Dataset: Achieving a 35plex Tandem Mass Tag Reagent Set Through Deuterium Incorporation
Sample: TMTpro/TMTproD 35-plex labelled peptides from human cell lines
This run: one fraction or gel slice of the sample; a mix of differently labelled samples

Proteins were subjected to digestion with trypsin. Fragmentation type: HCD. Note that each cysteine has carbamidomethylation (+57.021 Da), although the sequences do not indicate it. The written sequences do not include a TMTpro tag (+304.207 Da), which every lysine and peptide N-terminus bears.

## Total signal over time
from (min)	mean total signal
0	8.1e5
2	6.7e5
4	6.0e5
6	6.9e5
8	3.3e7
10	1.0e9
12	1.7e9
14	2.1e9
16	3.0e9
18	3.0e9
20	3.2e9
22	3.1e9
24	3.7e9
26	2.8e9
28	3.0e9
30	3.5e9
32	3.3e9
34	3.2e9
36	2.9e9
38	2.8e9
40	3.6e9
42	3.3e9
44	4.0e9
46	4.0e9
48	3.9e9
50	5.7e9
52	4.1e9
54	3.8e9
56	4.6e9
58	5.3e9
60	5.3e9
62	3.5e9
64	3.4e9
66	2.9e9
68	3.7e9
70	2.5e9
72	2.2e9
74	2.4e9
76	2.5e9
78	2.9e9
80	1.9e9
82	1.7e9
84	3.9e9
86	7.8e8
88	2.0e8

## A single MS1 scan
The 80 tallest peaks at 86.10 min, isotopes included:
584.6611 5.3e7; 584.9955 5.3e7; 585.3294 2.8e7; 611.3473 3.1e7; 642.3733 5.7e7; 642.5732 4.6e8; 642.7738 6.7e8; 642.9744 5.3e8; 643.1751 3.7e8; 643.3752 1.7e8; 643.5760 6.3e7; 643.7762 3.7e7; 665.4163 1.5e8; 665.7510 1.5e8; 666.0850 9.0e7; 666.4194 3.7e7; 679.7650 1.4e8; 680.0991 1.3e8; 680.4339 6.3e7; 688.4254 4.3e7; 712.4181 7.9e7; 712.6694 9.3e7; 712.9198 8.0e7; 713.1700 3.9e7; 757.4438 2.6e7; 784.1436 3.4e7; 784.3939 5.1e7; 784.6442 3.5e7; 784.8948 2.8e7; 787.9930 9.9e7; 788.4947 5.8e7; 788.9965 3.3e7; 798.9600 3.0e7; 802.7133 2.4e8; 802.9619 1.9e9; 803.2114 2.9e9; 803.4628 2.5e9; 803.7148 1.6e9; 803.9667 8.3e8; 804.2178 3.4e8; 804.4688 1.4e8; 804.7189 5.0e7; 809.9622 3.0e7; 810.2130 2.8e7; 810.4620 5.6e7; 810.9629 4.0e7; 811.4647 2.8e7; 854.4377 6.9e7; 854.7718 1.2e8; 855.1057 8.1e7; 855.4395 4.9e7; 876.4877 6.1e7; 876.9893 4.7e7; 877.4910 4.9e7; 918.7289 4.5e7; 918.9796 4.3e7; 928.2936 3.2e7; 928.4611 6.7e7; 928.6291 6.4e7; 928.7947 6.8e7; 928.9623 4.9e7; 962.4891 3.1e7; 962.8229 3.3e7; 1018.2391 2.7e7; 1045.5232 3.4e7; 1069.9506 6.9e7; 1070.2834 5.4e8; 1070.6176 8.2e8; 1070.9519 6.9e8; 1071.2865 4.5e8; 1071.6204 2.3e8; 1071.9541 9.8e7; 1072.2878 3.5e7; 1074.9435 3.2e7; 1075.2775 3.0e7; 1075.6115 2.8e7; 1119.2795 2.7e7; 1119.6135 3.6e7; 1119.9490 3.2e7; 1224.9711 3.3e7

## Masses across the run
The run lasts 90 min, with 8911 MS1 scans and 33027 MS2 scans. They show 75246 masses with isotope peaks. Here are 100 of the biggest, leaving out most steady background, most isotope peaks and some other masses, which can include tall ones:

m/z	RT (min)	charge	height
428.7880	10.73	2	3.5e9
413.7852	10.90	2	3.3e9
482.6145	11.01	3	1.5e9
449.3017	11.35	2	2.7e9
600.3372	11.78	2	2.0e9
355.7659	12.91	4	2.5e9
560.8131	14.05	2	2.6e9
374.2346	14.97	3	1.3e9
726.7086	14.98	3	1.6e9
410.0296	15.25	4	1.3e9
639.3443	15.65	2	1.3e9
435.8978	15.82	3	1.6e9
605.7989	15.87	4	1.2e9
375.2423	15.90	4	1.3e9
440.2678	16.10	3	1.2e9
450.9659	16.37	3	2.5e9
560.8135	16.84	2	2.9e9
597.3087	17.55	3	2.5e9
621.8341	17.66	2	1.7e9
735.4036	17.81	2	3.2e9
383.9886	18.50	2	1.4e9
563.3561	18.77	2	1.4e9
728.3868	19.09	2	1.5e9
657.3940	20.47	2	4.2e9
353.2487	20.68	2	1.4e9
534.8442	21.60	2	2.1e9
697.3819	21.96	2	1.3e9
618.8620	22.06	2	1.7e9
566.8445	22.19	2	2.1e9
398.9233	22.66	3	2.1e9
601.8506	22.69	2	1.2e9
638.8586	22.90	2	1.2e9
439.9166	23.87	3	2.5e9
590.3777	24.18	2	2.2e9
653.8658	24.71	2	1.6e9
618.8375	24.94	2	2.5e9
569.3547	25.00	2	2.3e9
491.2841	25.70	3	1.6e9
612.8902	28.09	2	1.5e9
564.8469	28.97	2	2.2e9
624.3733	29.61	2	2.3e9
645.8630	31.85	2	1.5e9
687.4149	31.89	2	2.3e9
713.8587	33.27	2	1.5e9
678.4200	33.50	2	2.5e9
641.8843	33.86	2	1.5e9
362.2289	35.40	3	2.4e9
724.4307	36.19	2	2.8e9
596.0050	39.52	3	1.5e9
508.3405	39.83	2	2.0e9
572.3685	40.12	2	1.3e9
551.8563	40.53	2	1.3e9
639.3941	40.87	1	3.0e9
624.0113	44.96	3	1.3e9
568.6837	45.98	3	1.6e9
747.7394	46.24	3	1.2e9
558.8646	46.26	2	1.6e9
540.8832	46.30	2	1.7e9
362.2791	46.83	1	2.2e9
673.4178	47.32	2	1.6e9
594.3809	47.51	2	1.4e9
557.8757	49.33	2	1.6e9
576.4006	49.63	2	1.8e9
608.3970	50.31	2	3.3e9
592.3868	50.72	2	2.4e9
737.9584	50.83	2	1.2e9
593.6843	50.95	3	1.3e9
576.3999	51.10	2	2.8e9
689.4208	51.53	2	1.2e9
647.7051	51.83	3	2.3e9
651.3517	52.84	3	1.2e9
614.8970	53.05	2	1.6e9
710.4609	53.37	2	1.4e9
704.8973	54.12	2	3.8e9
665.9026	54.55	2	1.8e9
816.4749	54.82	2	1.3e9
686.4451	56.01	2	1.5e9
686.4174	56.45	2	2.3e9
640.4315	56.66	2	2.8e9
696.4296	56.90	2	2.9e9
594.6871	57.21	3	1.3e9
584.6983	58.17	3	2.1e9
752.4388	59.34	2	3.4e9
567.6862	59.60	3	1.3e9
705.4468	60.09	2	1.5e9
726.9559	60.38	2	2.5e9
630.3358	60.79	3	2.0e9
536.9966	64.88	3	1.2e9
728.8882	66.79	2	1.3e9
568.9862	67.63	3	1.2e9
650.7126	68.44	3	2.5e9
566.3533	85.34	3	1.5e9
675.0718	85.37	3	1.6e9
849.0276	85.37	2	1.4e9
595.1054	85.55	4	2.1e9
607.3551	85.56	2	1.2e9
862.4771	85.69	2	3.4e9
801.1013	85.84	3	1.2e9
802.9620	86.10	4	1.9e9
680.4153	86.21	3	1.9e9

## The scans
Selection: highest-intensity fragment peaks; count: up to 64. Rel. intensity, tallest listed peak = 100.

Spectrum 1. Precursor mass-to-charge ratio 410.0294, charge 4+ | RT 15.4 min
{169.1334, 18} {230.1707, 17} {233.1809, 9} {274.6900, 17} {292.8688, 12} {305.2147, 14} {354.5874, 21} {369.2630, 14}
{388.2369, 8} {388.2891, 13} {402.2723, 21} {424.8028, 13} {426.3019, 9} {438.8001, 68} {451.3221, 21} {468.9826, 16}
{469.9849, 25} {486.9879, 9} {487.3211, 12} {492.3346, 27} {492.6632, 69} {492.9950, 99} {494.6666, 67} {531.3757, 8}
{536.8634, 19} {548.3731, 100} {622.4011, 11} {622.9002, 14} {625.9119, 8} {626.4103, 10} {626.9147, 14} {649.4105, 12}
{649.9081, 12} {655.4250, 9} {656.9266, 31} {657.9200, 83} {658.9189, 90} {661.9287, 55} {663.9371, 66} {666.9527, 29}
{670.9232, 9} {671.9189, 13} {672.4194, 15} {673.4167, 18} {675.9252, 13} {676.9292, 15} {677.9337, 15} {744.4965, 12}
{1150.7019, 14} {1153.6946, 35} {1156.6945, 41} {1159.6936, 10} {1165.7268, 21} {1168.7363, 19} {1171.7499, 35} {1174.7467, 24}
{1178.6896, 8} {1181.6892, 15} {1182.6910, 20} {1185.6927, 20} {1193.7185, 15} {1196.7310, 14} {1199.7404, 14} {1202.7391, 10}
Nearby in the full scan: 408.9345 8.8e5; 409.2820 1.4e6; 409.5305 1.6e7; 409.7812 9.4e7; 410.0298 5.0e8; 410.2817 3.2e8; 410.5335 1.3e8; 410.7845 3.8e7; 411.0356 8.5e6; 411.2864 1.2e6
Peptide call: KPALAPK
ID confidence: 0.30
Competing matches: KPAIAPK (prob. 0.30); PAKALPK (prob. 0.05)
Source protein: Capping protein-inhibiting regulator of actin dynamics (CRACD, Q6ZU35) (or a close relative), if the peptide is right
Assignments for the first candidate: y2(2+) at 274.6900, whole tag at 305.2147, b1(2+) at 369.2630, y5(2+) at 402.2723, y1 at 451.3221, b5-NH3(2+) at 536.8634, y2 at 548.3731

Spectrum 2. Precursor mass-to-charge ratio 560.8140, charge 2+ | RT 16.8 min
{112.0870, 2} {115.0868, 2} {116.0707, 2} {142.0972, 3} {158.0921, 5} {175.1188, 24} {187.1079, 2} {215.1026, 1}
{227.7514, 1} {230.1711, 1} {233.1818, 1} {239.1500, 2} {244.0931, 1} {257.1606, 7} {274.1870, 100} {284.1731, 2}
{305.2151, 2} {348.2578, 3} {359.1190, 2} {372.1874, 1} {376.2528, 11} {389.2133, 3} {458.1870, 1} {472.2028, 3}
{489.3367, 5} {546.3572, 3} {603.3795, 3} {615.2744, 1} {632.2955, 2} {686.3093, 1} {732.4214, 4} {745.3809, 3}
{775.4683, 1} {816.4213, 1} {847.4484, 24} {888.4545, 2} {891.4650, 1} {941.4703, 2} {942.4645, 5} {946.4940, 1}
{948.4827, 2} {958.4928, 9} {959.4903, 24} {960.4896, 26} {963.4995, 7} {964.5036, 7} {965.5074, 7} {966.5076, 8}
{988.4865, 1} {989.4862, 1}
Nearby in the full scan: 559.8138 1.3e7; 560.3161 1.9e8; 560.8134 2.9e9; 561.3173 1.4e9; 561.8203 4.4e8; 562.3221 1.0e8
Peptide call: ALGGEDVR
ID confidence: 0.90
Source protein: Alpha-2-HS-glycoprotein (AHSG, P12763, Bos taurus), a common contaminant
Assignments: imm R-NH3 at 112.0870, y1-NH3 at 158.0921, y1 at 175.1188, int(DV-CO) at 187.1079, int(DV) at 215.1026, int(GGE) at 244.0931, y2-NH3 at 257.1606, y2 at 274.1870, whole tag at 305.2151, a1 at 348.2578, int(GGED) at 359.1190, y3-NH3 at 372.1874, b1 at 376.2528, y3 at 389.2133, b2 at 489.3367, b3 at 546.3572, b4 at 603.3795, y6-NH3 at 615.2744, y6 at 632.2955, b5 at 732.4214, y7 at 745.3809, b6 at 847.4484

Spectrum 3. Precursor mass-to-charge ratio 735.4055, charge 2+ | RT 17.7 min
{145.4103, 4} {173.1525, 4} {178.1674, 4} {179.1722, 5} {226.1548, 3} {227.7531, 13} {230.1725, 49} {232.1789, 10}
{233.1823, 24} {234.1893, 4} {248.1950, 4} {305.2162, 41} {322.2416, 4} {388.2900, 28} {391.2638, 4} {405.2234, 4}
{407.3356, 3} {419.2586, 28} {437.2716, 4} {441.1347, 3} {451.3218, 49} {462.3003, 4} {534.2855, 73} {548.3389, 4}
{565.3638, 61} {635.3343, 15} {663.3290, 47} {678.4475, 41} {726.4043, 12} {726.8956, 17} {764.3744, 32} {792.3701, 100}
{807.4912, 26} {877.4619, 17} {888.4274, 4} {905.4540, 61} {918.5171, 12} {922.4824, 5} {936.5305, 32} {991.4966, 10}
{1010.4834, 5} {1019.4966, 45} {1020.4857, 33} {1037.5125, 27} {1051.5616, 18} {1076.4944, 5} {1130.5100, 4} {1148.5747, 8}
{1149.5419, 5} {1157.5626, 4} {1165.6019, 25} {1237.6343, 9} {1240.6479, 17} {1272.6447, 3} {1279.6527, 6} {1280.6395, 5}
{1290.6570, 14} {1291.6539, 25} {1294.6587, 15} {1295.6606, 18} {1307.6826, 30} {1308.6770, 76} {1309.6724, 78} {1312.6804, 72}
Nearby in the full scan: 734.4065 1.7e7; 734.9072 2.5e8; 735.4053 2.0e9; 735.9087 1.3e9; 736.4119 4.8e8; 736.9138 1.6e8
Peptide call: NDEELNK
ID confidence: 0.99
Source protein: Histone H2A type 1-B/E (H2AC4, P04908) (or a close relative)
Assignments: whole tag at 305.2162, a1 at 391.2638, b1 at 419.2586, y1 at 451.3218, b2 at 534.2855, y2-NH3 at 548.3389, y2 at 565.3638, a3 at 635.3343, b3 at 663.3290, y3 at 678.4475, precursor-H2O(2+) at 726.4043, precursor-NH3(2+) at 726.8956, a4 at 764.3744, b4 at 792.3701, y4 at 807.4912, a5 at 877.4619, b5-NH3 at 888.4274, b5 at 905.4540, y5-H2O at 918.5171, y5 at 936.5305, a6 at 991.4966, b6 at 1019.4966, y6 at 1051.5616

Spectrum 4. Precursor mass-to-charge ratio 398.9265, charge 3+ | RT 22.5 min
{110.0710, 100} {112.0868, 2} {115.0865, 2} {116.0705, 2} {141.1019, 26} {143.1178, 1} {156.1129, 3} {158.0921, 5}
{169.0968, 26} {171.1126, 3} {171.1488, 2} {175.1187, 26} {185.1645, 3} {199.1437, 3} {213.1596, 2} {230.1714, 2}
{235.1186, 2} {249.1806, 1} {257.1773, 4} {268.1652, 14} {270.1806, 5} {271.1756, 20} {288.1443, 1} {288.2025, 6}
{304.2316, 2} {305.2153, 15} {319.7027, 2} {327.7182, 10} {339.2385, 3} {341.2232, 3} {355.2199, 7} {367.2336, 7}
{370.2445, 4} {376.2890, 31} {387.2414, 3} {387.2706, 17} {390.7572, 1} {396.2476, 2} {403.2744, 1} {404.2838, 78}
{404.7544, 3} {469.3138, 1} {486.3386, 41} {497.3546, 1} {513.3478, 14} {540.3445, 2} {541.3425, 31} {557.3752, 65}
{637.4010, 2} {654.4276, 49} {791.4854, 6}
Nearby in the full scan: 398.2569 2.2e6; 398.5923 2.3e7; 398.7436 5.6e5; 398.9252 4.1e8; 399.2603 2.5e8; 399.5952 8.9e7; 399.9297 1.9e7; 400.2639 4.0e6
Peptide call: VHPAVVIR
ID confidence: 0.99
Source protein: Large ribosomal subunit protein uL14 (RPL23, P62829)
Assignments: imm H at 110.0710, imm R-NH3 at 112.0868, int(PA-CO) at 141.1019, int(AV-CO) at 143.1178, y1-NH3 at 158.0921, int(PA) at 169.0968, int(AV) at 171.1126, int(VV-CO) at 171.1488, y1 at 175.1187, int(VI-CO) at 185.1645, int(VV) at 199.1437, int(VI) at 213.1596, int(HP) at 235.1186, int(PAV) at 268.1652, int(AVV) at 270.1806, b2(2+) at 271.1756, y2 at 288.2025, whole tag at 305.2153, b3(2+) at 319.7027, y6(2+) at 327.7182, b4(2+) at 355.2199, int(PAVV) at 367.2336, y3-NH3 at 370.2445, a1 at 376.2890, y3 at 387.2706, y7(2+) at 396.2476, b1 at 404.2838, b5(2+) at 404.7544, y4-NH3 at 469.3138, y4 at 486.3386, a2 at 513.3478, y5-NH3 at 540.3445, b2 at 541.3425, y5 at 557.3752, y6-NH3 at 637.4010, y6 at 654.4276, y7 at 791.4854

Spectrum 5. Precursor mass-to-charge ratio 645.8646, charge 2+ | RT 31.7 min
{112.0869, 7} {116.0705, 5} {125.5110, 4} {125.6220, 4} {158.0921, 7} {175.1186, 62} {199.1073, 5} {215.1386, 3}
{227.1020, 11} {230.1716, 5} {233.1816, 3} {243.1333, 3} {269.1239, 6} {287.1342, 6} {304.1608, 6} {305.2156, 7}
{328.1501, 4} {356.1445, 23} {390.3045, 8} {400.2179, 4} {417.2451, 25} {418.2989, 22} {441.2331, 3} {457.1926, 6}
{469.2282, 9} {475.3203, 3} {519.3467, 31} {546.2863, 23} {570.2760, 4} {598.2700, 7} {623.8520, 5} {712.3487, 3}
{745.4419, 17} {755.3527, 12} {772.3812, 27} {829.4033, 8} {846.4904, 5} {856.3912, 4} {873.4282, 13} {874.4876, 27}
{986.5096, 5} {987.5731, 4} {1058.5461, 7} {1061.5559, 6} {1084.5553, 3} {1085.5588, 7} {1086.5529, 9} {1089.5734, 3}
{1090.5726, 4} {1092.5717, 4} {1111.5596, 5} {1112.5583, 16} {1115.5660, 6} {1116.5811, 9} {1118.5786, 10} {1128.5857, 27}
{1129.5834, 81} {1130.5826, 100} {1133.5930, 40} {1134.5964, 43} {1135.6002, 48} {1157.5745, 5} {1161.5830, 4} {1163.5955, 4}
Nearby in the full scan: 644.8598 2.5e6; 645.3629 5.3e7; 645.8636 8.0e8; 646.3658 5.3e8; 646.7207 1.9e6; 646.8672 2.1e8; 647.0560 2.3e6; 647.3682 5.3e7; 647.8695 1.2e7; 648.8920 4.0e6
Peptide call: LTPEEIER
ID confidence: 0.90
Competing matches: LTPEELER (prob. 0.05)
Source protein: Endoplasmic reticulum chaperone BiP (HSPA5, P11021) (or a close relative)
Assignments for the first candidate: imm R-NH3 at 112.0869, y1-NH3 at 158.0921, y1 at 175.1186, y2-NH3 at 287.1342, y2 at 304.1608, whole tag at 305.2156, int(TPE) at 328.1501, int(PEE) at 356.1445, a1 at 390.3045, y3-NH3 at 400.2179, y3 at 417.2451, b1 at 418.2989, int(TPEE) at 457.1926, int(PEEI) at 469.2282, b2 at 519.3467, y4 at 546.2863, int(PEEIE) at 598.2700, b4 at 745.4419, y6-NH3 at 755.3527, y6 at 772.3812, a5 at 846.4904, y7-NH3 at 856.3912, y7 at 873.4282, b5 at 874.4876, b6 at 987.5731

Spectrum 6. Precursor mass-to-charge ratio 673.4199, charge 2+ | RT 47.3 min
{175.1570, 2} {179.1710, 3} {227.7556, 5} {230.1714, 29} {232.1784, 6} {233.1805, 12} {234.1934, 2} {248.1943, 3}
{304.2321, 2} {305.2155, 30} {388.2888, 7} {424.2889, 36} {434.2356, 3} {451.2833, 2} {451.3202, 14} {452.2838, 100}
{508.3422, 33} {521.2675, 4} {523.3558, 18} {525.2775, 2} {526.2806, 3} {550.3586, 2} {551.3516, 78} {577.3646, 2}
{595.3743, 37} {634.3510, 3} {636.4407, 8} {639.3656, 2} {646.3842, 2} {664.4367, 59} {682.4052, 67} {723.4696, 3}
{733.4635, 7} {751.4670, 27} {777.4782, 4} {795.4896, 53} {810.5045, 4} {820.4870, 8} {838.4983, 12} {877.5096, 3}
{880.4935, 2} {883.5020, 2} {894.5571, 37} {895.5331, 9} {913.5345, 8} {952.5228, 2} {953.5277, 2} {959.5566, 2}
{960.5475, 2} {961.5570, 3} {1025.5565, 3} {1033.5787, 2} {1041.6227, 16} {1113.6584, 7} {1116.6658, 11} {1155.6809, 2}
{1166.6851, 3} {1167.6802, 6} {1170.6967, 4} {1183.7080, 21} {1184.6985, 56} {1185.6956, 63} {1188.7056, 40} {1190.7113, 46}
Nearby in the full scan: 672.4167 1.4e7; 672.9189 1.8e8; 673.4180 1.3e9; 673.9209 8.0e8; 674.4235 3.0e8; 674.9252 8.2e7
Peptide call: FVLSSGK
ID confidence: 0.99
Source protein: Calreticulin (CALR, P27797)
Assignments: whole tag at 305.2155, a1 at 424.2889, y1 at 451.3202, b1 at 452.2838, y2 at 508.3422, a2 at 523.3558, b2 at 551.3516, y3-H2O at 577.3646, y3 at 595.3743, a3 at 636.4407, b3 at 664.4367, y4 at 682.4052, a4 at 723.4696, b4-H2O at 733.4635, b4 at 751.4670, y5-H2O at 777.4782, y5 at 795.4896, a5 at 810.5045, b5-H2O at 820.4870, b5 at 838.4983, b6-H2O at 877.5096, y6 at 894.5571

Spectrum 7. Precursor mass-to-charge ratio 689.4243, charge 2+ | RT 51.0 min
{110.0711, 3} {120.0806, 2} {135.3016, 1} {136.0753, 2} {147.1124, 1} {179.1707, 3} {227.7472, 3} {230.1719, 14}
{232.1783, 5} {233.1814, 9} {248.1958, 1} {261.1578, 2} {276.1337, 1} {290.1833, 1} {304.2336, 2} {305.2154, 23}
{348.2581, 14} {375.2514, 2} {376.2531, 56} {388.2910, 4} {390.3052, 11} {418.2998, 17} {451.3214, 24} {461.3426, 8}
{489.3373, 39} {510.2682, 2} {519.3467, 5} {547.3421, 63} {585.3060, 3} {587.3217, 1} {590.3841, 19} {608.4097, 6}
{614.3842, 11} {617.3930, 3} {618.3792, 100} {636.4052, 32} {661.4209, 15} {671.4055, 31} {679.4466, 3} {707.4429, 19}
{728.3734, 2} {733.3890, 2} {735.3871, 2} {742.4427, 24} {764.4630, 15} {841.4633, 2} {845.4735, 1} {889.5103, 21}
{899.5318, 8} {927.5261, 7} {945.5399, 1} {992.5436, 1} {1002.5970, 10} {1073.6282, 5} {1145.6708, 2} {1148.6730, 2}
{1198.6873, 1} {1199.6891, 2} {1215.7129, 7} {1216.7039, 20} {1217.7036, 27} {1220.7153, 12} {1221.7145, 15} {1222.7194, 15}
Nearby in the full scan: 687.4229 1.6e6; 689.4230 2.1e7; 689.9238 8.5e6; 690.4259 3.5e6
Peptide call: AIFAGYK
ID confidence: 0.99
Source protein: Large ribosomal subunit protein eL33 (RPL35A, P18077)
Assignments: imm F at 120.0806, imm Y at 136.0753, int(IF) at 261.1578, int(FAG) at 276.1337, whole tag at 305.2154, a1 at 348.2581, b1 at 376.2531, y1 at 451.3214, a2 at 461.3426, b2 at 489.3373, a3 at 608.4097, y2 at 614.3842, b3 at 636.4052, y3 at 671.4055, a4 at 679.4466, b4 at 707.4429, y4 at 742.4427, b5 at 764.4630, y5 at 889.5103, a6 at 899.5318, b6 at 927.5261, y6 at 1002.5970

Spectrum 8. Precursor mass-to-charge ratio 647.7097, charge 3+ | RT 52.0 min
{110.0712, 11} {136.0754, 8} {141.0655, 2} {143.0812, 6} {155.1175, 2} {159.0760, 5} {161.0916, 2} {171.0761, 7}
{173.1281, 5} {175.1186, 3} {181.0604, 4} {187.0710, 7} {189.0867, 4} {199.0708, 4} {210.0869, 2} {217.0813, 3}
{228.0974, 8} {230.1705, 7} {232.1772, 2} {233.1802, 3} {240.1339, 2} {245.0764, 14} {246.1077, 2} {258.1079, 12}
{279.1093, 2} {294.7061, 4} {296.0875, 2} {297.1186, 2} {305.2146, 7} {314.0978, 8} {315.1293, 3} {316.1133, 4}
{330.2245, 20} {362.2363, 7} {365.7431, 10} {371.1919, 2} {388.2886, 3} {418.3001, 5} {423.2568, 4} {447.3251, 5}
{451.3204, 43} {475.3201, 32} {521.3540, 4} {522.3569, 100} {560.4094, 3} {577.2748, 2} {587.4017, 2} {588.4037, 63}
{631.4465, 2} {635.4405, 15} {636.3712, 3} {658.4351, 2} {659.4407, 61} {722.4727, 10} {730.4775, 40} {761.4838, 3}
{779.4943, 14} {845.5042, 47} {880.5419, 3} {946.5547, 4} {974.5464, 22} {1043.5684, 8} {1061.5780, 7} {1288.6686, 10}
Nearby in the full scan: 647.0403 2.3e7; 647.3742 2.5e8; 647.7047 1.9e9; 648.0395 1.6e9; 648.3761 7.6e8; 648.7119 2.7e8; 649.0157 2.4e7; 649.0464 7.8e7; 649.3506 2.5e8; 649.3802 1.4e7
Peptide call: GILAADESTGSIAK
ID confidence: 0.99
Source protein: Fructose-bisphosphate aldolase A (ALDOA, P04075)
Assignments: int(TG-H2O) at 141.0655, int(AA) at 143.0812, int(TG) at 159.0760, int(ST-CO) at 161.0916, int(ST-H2O) at 171.0761, int(AD) at 187.0710, int(ST) at 189.0867, int(ES-H2O) at 199.0708, int(ES) at 217.0813, int(STG-H2O) at 228.0974, int(DE) at 245.0764, int(STG) at 246.1077, int(AAD) at 258.1079, whole tag at 305.2146, int(ADE) at 316.1133, b1 at 362.2363, int(LAAD) at 371.1919, a2 at 447.3251, y1 at 451.3204, b2 at 475.3201, y2 at 522.3569, a3 at 560.4094, b3 at 588.4037, a4 at 631.4465, y3 at 635.4405, b4 at 659.4407, y4 at 722.4727, b5 at 730.4775, y5-H2O at 761.4838, y5 at 779.4943, b6 at 845.5042, y6 at 880.5419, a7 at 946.5547, b7 at 974.5464, b8-H2O at 1043.5684, b8 at 1061.5780, b11-H2O at 1288.6686

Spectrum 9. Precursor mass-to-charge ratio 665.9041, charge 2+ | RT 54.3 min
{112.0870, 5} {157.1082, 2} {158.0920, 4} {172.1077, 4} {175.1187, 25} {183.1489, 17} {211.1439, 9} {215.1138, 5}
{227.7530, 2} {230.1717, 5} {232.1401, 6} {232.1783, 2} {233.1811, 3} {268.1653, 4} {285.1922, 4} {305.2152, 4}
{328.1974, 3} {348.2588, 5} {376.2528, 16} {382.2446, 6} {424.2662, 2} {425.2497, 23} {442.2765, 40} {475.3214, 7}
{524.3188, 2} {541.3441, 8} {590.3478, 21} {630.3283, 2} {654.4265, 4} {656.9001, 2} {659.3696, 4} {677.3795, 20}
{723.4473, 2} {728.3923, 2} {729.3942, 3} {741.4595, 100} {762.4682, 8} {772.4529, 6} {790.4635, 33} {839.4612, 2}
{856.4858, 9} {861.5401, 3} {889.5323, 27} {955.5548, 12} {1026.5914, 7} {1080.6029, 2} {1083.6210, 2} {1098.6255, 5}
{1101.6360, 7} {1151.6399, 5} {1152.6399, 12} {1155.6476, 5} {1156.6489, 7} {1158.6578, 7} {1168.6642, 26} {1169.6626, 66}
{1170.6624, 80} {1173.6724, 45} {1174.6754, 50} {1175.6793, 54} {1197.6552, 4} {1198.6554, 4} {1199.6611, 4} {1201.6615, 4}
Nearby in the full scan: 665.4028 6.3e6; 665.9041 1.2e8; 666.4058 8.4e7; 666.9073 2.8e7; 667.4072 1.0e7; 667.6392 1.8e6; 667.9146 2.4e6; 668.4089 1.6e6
Peptide call: AVDSLVPIGR
ID confidence: 0.99
Source protein: ATP synthase F(1) complex subunit alpha, mitochondrial (ATP5F1A, P25705)
Assignments: imm R-NH3 at 112.0870, y1-H2O at 157.1082, y1-NH3 at 158.0920, y1 at 175.1187, int(PI-CO) at 183.1489, int(PI) at 211.1439, y2-NH3 at 215.1138, y2 at 232.1401, int(PIG) at 268.1653, whole tag at 305.2152, y3-NH3 at 328.1974, a1 at 348.2588, b1 at 376.2528, y4-H2O at 424.2662, y4-NH3 at 425.2497, y4 at 442.2765, b2 at 475.3214, y5-NH3 at 524.3188, y5 at 541.3441, b3 at 590.3478, y6 at 654.4265, precursor-H2O(2+) at 656.9001, b4-H2O at 659.3696, b4 at 677.3795, y7-H2O at 723.4473, y7 at 741.4595, a5 at 762.4682, b5-H2O at 772.4529, b5 at 790.4635, y8-NH3 at 839.4612, y8 at 856.4858, a6 at 861.5401, b6 at 889.5323, y9 at 955.5548

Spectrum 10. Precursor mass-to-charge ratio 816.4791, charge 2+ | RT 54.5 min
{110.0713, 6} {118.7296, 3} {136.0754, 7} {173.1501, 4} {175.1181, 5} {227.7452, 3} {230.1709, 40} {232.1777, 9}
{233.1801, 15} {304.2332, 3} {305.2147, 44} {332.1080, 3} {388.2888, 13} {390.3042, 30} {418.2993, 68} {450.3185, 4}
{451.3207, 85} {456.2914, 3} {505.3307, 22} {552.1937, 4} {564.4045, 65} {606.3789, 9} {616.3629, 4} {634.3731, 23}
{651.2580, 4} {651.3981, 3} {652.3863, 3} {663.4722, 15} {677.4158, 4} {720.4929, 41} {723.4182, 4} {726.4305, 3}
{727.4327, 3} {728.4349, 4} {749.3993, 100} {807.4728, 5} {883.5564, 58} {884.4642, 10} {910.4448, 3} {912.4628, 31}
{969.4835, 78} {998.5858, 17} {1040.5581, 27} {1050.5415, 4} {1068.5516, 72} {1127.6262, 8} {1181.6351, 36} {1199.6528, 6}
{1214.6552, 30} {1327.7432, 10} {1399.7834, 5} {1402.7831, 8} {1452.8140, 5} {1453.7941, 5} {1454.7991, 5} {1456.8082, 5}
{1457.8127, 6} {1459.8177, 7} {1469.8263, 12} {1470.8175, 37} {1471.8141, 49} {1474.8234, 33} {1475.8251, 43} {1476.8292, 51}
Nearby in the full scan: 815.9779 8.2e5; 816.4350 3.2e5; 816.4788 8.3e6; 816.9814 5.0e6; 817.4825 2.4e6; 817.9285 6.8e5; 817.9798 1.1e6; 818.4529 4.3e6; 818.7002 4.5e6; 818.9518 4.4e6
Peptide call: LSEDYGVLK
ID confidence: 0.99
Source protein: Peroxiredoxin-2 (PRDX2, P32119)
Assignments: imm Y at 136.0754, whole tag at 305.2147, int(SED) at 332.1080, a1 at 390.3042, b1 at 418.2993, y1 at 451.3207, b2 at 505.3307, y2 at 564.4045, a3 at 606.3789, b3-H2O at 616.3629, b3 at 634.3731, y3 at 663.4722, y4 at 720.4929, b4 at 749.3993, precursor-H2O(2+) at 807.4728, y5 at 883.5564, a5 at 884.4642, b5 at 912.4628, b6 at 969.4835, y6 at 998.5858, a7 at 1040.5581, b7-H2O at 1050.5415, b7 at 1068.5516, y7 at 1127.6262, b8 at 1181.6351, y8 at 1214.6552

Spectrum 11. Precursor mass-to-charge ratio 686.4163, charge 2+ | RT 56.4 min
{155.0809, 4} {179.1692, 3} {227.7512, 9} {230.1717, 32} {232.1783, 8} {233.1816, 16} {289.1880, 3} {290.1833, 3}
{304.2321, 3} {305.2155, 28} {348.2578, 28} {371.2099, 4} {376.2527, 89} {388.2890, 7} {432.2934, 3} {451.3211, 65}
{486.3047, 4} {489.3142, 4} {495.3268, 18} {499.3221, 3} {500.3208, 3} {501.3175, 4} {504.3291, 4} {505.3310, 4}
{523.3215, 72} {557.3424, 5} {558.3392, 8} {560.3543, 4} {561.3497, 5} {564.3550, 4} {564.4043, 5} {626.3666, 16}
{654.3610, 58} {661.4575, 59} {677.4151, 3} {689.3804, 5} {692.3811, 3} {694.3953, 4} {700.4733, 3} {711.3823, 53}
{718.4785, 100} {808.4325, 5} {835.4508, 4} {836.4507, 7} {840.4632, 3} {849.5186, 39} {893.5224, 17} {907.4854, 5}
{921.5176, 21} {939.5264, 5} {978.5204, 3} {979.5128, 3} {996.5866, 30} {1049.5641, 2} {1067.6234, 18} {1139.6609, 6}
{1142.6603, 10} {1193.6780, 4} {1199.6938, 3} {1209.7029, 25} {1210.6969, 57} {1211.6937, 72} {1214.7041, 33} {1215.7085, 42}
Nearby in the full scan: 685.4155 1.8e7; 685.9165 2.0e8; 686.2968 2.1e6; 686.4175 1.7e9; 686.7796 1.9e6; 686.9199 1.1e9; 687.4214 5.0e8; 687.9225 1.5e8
Peptide call: AFMGPLK
ID confidence: 0.99
Source protein: Large ribosomal subunit protein uL3 (RPL3, P39023)
Assignments: int(GP) at 155.0809, whole tag at 305.2155, a1 at 348.2578, b1 at 376.2527, y1 at 451.3211, a2 at 495.3268, b2 at 523.3215, y2 at 564.4043, a3 at 626.3666, b3 at 654.3610, y3 at 661.4575, precursor-H2O(2+) at 677.4151, b4 at 711.3823, y4 at 718.4785, b5 at 808.4325, y5 at 849.5186, a6 at 893.5224, b6 at 921.5176, y6 at 996.5866

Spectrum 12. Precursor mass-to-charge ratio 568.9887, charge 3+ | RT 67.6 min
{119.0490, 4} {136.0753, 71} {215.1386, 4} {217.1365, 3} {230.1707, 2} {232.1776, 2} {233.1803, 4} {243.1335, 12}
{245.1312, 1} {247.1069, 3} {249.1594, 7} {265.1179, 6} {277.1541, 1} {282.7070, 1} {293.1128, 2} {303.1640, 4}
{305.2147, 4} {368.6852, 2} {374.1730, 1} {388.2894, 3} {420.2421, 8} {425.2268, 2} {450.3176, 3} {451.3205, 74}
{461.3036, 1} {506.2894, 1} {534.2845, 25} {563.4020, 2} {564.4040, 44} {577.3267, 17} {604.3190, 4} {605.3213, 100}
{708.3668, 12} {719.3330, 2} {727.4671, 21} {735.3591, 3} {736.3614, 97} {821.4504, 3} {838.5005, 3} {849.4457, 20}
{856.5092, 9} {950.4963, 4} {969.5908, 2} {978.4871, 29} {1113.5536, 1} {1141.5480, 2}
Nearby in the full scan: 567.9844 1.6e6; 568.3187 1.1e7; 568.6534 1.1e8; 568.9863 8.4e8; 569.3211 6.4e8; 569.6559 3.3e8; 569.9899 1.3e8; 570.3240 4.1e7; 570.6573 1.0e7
Peptide call: DNAMLEYLK
ID confidence: 0.99
Source protein: Ezrin (EZR, P15311)
Assignments: imm Y at 136.0753, int(LE-CO) at 215.1386, int(ML-CO) at 217.1365, int(LE) at 243.1335, int(ML) at 245.1312, int(YL-CO) at 249.1594, int(EY-CO) at 265.1179, int(YL) at 277.1541, y2(2+) at 282.7070, int(EY) at 293.1128, whole tag at 305.2147, int(MLE) at 374.1730, b1 at 420.2421, y1 at 451.3205, a2 at 506.2894, b2 at 534.2845, y2 at 564.4040, a3 at 577.3267, b3 at 605.3213, a4 at 708.3668, b4-NH3 at 719.3330, y3 at 727.4671, b4 at 736.3614, a5 at 821.4504, y4-H2O at 838.5005, b5 at 849.4457, y4 at 856.5092, a6 at 950.4963, y5 at 969.5908, b6 at 978.4871, a7 at 1113.5536, b7 at 1141.5480

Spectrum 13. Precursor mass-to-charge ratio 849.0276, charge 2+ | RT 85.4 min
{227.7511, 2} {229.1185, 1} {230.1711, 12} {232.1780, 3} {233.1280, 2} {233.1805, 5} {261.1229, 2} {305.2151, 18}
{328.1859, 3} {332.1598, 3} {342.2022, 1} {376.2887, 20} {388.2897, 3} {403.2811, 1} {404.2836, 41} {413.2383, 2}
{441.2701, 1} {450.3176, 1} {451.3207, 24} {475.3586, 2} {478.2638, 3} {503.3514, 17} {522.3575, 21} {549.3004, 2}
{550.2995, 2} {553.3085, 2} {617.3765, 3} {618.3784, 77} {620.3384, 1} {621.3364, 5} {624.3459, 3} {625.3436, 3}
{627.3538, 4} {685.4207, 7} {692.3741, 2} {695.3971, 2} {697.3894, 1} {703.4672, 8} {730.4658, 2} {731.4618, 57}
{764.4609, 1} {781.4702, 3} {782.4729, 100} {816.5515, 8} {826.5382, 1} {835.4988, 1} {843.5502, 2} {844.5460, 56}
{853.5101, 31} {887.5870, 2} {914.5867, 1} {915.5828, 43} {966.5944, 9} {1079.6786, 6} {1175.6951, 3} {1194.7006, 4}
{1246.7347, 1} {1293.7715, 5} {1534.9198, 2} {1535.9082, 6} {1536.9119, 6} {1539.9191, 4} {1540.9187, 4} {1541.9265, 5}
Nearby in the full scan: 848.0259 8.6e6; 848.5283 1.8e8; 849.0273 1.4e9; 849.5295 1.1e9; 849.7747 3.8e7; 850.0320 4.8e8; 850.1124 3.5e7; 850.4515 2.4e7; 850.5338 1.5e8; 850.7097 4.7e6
Peptide call: VVDLLAPYAK
ID confidence: 0.99
Source protein: ATP synthase F(1) complex subunit beta, mitochondrial (ATP5F1B, P06576)
Assignments: int(DL) at 229.1185, int(PY-CO) at 233.1280, int(PY) at 261.1229, whole tag at 305.2151, int(VDL) at 328.1859, int(APY) at 332.1598, int(DLL) at 342.2022, a1 at 376.2887, b1 at 404.2836, int(DLLA) at 413.2383, int(VDLL) at 441.2701, y1 at 451.3207, a2 at 475.3586, b2 at 503.3514, y2 at 522.3575, b3 at 618.3784, y3 at 685.4207, a4 at 703.4672, b4 at 731.4618, y4-H2O at 764.4609, y4 at 782.4729, a5 at 816.5515, b5-H2O at 826.5382, b5 at 844.5460, y5 at 853.5101, a6 at 887.5870, b6 at 915.5828, y6 at 966.5944, y7 at 1079.6786, b8 at 1175.6951, y8 at 1194.7006, b9 at 1246.7347, y9 at 1293.7715

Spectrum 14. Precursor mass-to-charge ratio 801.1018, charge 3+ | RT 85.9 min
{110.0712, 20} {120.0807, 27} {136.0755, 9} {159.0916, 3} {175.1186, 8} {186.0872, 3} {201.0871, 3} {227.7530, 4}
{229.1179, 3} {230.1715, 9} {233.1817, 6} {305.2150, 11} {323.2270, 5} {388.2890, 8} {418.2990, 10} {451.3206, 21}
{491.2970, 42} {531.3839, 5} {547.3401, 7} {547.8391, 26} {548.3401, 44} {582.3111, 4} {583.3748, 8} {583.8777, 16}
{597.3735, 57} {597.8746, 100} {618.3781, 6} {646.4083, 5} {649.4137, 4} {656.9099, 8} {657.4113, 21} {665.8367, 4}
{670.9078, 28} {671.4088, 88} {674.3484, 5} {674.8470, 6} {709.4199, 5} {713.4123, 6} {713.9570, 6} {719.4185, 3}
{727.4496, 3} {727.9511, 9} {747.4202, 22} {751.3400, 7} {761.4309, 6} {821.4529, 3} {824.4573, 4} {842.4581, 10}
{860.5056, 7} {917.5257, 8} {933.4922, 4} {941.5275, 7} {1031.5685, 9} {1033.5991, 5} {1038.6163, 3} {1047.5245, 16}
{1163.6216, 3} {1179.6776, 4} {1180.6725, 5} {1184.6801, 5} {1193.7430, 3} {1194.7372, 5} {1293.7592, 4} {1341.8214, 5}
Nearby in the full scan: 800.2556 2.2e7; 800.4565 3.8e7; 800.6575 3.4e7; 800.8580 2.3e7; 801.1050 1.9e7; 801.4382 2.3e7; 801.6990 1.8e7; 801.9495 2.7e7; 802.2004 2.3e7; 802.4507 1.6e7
Peptide call: LEAELGNMQGLVEDFK
ID confidence: 0.99
Source protein: Keratin, type II cytoskeletal 8 (KRT8, P05787) (or a close relative)
Assignments: imm F at 120.0807, whole tag at 305.2150, b1 at 418.2990, y1 at 451.3206, b2 at 547.3401, b3 at 618.3781, y3 at 713.4123, b4 at 747.4202, y4 at 842.4581, b5 at 860.5056, b6 at 917.5257, y5 at 941.5275, b7 at 1031.5685

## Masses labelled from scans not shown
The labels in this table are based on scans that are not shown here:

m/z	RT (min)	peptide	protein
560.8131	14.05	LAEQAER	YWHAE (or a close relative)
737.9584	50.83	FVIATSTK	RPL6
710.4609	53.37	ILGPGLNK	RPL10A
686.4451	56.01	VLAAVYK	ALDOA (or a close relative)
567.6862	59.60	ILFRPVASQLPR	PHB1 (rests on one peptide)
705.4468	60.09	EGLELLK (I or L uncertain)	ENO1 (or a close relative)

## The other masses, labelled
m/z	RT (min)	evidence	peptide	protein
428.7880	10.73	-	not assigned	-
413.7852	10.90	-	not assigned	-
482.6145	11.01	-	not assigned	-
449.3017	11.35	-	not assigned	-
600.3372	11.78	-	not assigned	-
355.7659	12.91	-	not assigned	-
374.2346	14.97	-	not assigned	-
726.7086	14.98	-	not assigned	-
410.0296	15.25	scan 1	KPALAPK (only a guess)	CRACD (or a close relative), if the peptide is right
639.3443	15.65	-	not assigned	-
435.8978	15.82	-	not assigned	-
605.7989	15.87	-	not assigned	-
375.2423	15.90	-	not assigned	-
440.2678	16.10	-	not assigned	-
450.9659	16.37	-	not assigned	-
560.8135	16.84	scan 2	ALGGEDVR	AHSG of Bos taurus, a contaminant
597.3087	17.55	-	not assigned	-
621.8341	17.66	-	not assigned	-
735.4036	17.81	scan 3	NDEELNK	H2AC4 (or a close relative)
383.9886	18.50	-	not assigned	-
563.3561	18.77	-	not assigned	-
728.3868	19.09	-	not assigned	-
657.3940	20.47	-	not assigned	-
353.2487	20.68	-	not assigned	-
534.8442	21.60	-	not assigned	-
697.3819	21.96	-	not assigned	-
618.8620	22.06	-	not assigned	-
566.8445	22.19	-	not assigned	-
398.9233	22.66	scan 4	VHPAVVIR	RPL23
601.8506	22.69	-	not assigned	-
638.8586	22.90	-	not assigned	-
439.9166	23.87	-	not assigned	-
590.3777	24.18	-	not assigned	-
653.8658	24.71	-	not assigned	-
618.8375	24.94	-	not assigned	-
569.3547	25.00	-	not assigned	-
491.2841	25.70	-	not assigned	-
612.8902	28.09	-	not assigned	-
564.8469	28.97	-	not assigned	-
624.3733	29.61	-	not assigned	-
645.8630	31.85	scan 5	LTPEEIER	HSPA5 (or a close relative)
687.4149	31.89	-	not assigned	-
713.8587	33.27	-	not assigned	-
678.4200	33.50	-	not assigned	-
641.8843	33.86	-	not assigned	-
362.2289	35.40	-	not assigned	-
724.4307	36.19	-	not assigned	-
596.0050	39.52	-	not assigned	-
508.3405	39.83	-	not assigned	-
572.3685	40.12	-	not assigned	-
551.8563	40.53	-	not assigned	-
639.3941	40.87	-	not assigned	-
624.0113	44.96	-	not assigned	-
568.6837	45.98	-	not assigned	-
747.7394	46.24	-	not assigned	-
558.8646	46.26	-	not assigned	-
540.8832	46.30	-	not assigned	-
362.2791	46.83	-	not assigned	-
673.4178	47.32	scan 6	FVLSSGK	CALR
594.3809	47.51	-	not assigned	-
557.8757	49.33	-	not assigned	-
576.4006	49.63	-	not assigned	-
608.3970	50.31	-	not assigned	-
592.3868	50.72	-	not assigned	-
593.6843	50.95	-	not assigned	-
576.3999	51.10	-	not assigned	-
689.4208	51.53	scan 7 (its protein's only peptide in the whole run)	AIFAGYK	RPL35A (rests on one peptide)
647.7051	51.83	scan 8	GILAADESTGSIAK	ALDOA
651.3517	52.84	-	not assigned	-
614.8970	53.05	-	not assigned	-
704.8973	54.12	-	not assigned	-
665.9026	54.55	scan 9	AVDSLVPIGR	ATP5F1A
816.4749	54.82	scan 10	LSEDYGVLK	PRDX2
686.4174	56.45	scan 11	AFMGPLK	RPL3
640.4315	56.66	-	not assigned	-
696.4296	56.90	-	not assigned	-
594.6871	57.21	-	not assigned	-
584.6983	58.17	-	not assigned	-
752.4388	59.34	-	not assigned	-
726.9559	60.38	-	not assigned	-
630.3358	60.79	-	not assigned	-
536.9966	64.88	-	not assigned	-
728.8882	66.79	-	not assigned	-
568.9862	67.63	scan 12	DNAMLEYLK	EZR
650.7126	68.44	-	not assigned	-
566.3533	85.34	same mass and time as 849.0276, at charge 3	VVDLLAPYAK	ATP5F1B
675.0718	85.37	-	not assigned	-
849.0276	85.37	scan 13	VVDLLAPYAK	ATP5F1B
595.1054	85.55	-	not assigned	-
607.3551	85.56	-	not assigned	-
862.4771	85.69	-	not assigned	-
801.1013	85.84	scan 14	LEAELGNMQGLVEDFK	KRT8 (or a close relative)
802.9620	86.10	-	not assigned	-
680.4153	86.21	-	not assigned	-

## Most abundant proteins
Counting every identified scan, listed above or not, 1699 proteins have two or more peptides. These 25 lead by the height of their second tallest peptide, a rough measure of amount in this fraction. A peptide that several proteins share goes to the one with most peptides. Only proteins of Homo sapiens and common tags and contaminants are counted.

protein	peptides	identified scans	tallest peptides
14-3-3 protein epsilon (YWHAE, P62258)	6	10	2.6e9 2.3e9 1.4e7
Fructose-bisphosphate aldolase A (ALDOA, P04075)	14	22	2.3e9 1.5e9 9.0e7
Prelamin-A/C (LMNA, P02545)	11	20	9.4e8 9.3e8 7.4e8
Keratin, type II cytoskeletal 8 (KRT8, P05787)	17	39	1.2e9 8.7e8 4.5e8
Keratin, type I cytoskeletal 18 (KRT18, P05783)	12	17	7.7e8 6.7e8 3.5e8
Prohibitin-2 (PHB2, Q99623)	4	10	9.5e8 5.9e8 1.1e8
Heterogeneous nuclear ribonucleoprotein M (HNRNPM, P52272)	12	36	7.7e8 5.7e8 3.5e8
Tubulin-specific chaperone A (TBCA, O75347)	4	6	1.4e9 5.3e8 1.9e7
Alpha-2-HS-glycoprotein (AHSG, P12763, Bos taurus), a common contaminant	7	15	2.9e9 5.1e8 4.3e8
Actin, cytoplasmic 2 (ACTG1, P63261)	21	29	1.1e9 4.7e8 1.9e8
Vimentin (VIM, P08670)	10	20	6.0e8 4.6e8 1.3e8
Alpha-enolase (ENO1, P06733)	11	34	1.5e9 4.3e8 2.0e7
X-ray repair cross-complementing protein 6 (XRCC6, P12956)	7	11	4.3e8 3.9e8 2.0e8
Heat shock 70 kDa protein 4 (HSPA4, P34932)	9	17	8.1e8 3.6e8 2.4e8
Elongation factor 1-alpha 1 (EEF1A1, P68104) (or a close relative)	12	23	2.6e9 3.5e8 2.7e8
Annexin A1 (ANXA1, P04083)	5	8	7.7e8 3.4e8 7.0e7
Protein disulfide-isomerase (P4HB, P07237)	11	16	7.0e8 3.3e8 7.3e7
Filamin-A (FLNA, P21333)	11	13	4.1e8 3.3e8 2.5e8
60 kDa heat shock protein, mitochondrial (HSPD1, P10809)	14	24	5.3e8 3.2e8 2.7e7
Tubulin alpha-1A chain (TUBA1A, Q71U36) (or a close relative)	14	20	1.6e9 3.2e8 1.5e8
Eukaryotic initiation factor 4A-I (EIF4A1, P60842)	10	17	5.6e8 3.0e8 1.2e8
Glyceraldehyde-3-phosphate dehydrogenase (GAPDH, P04406)	15	20	1.0e9 2.8e8 1.5e8
DNA replication licensing factor MCM7 (MCM7, P33993)	9	10	4.8e8 2.8e8 1.3e8
Importin subunit beta-1 (KPNB1, Q14974)	4	6	3.0e8 2.8e8 1.2e7
Protein arginine N-methyltransferase 5 (PRMT5, O14744)	5	6	4.3e8 2.7e8 1.6e7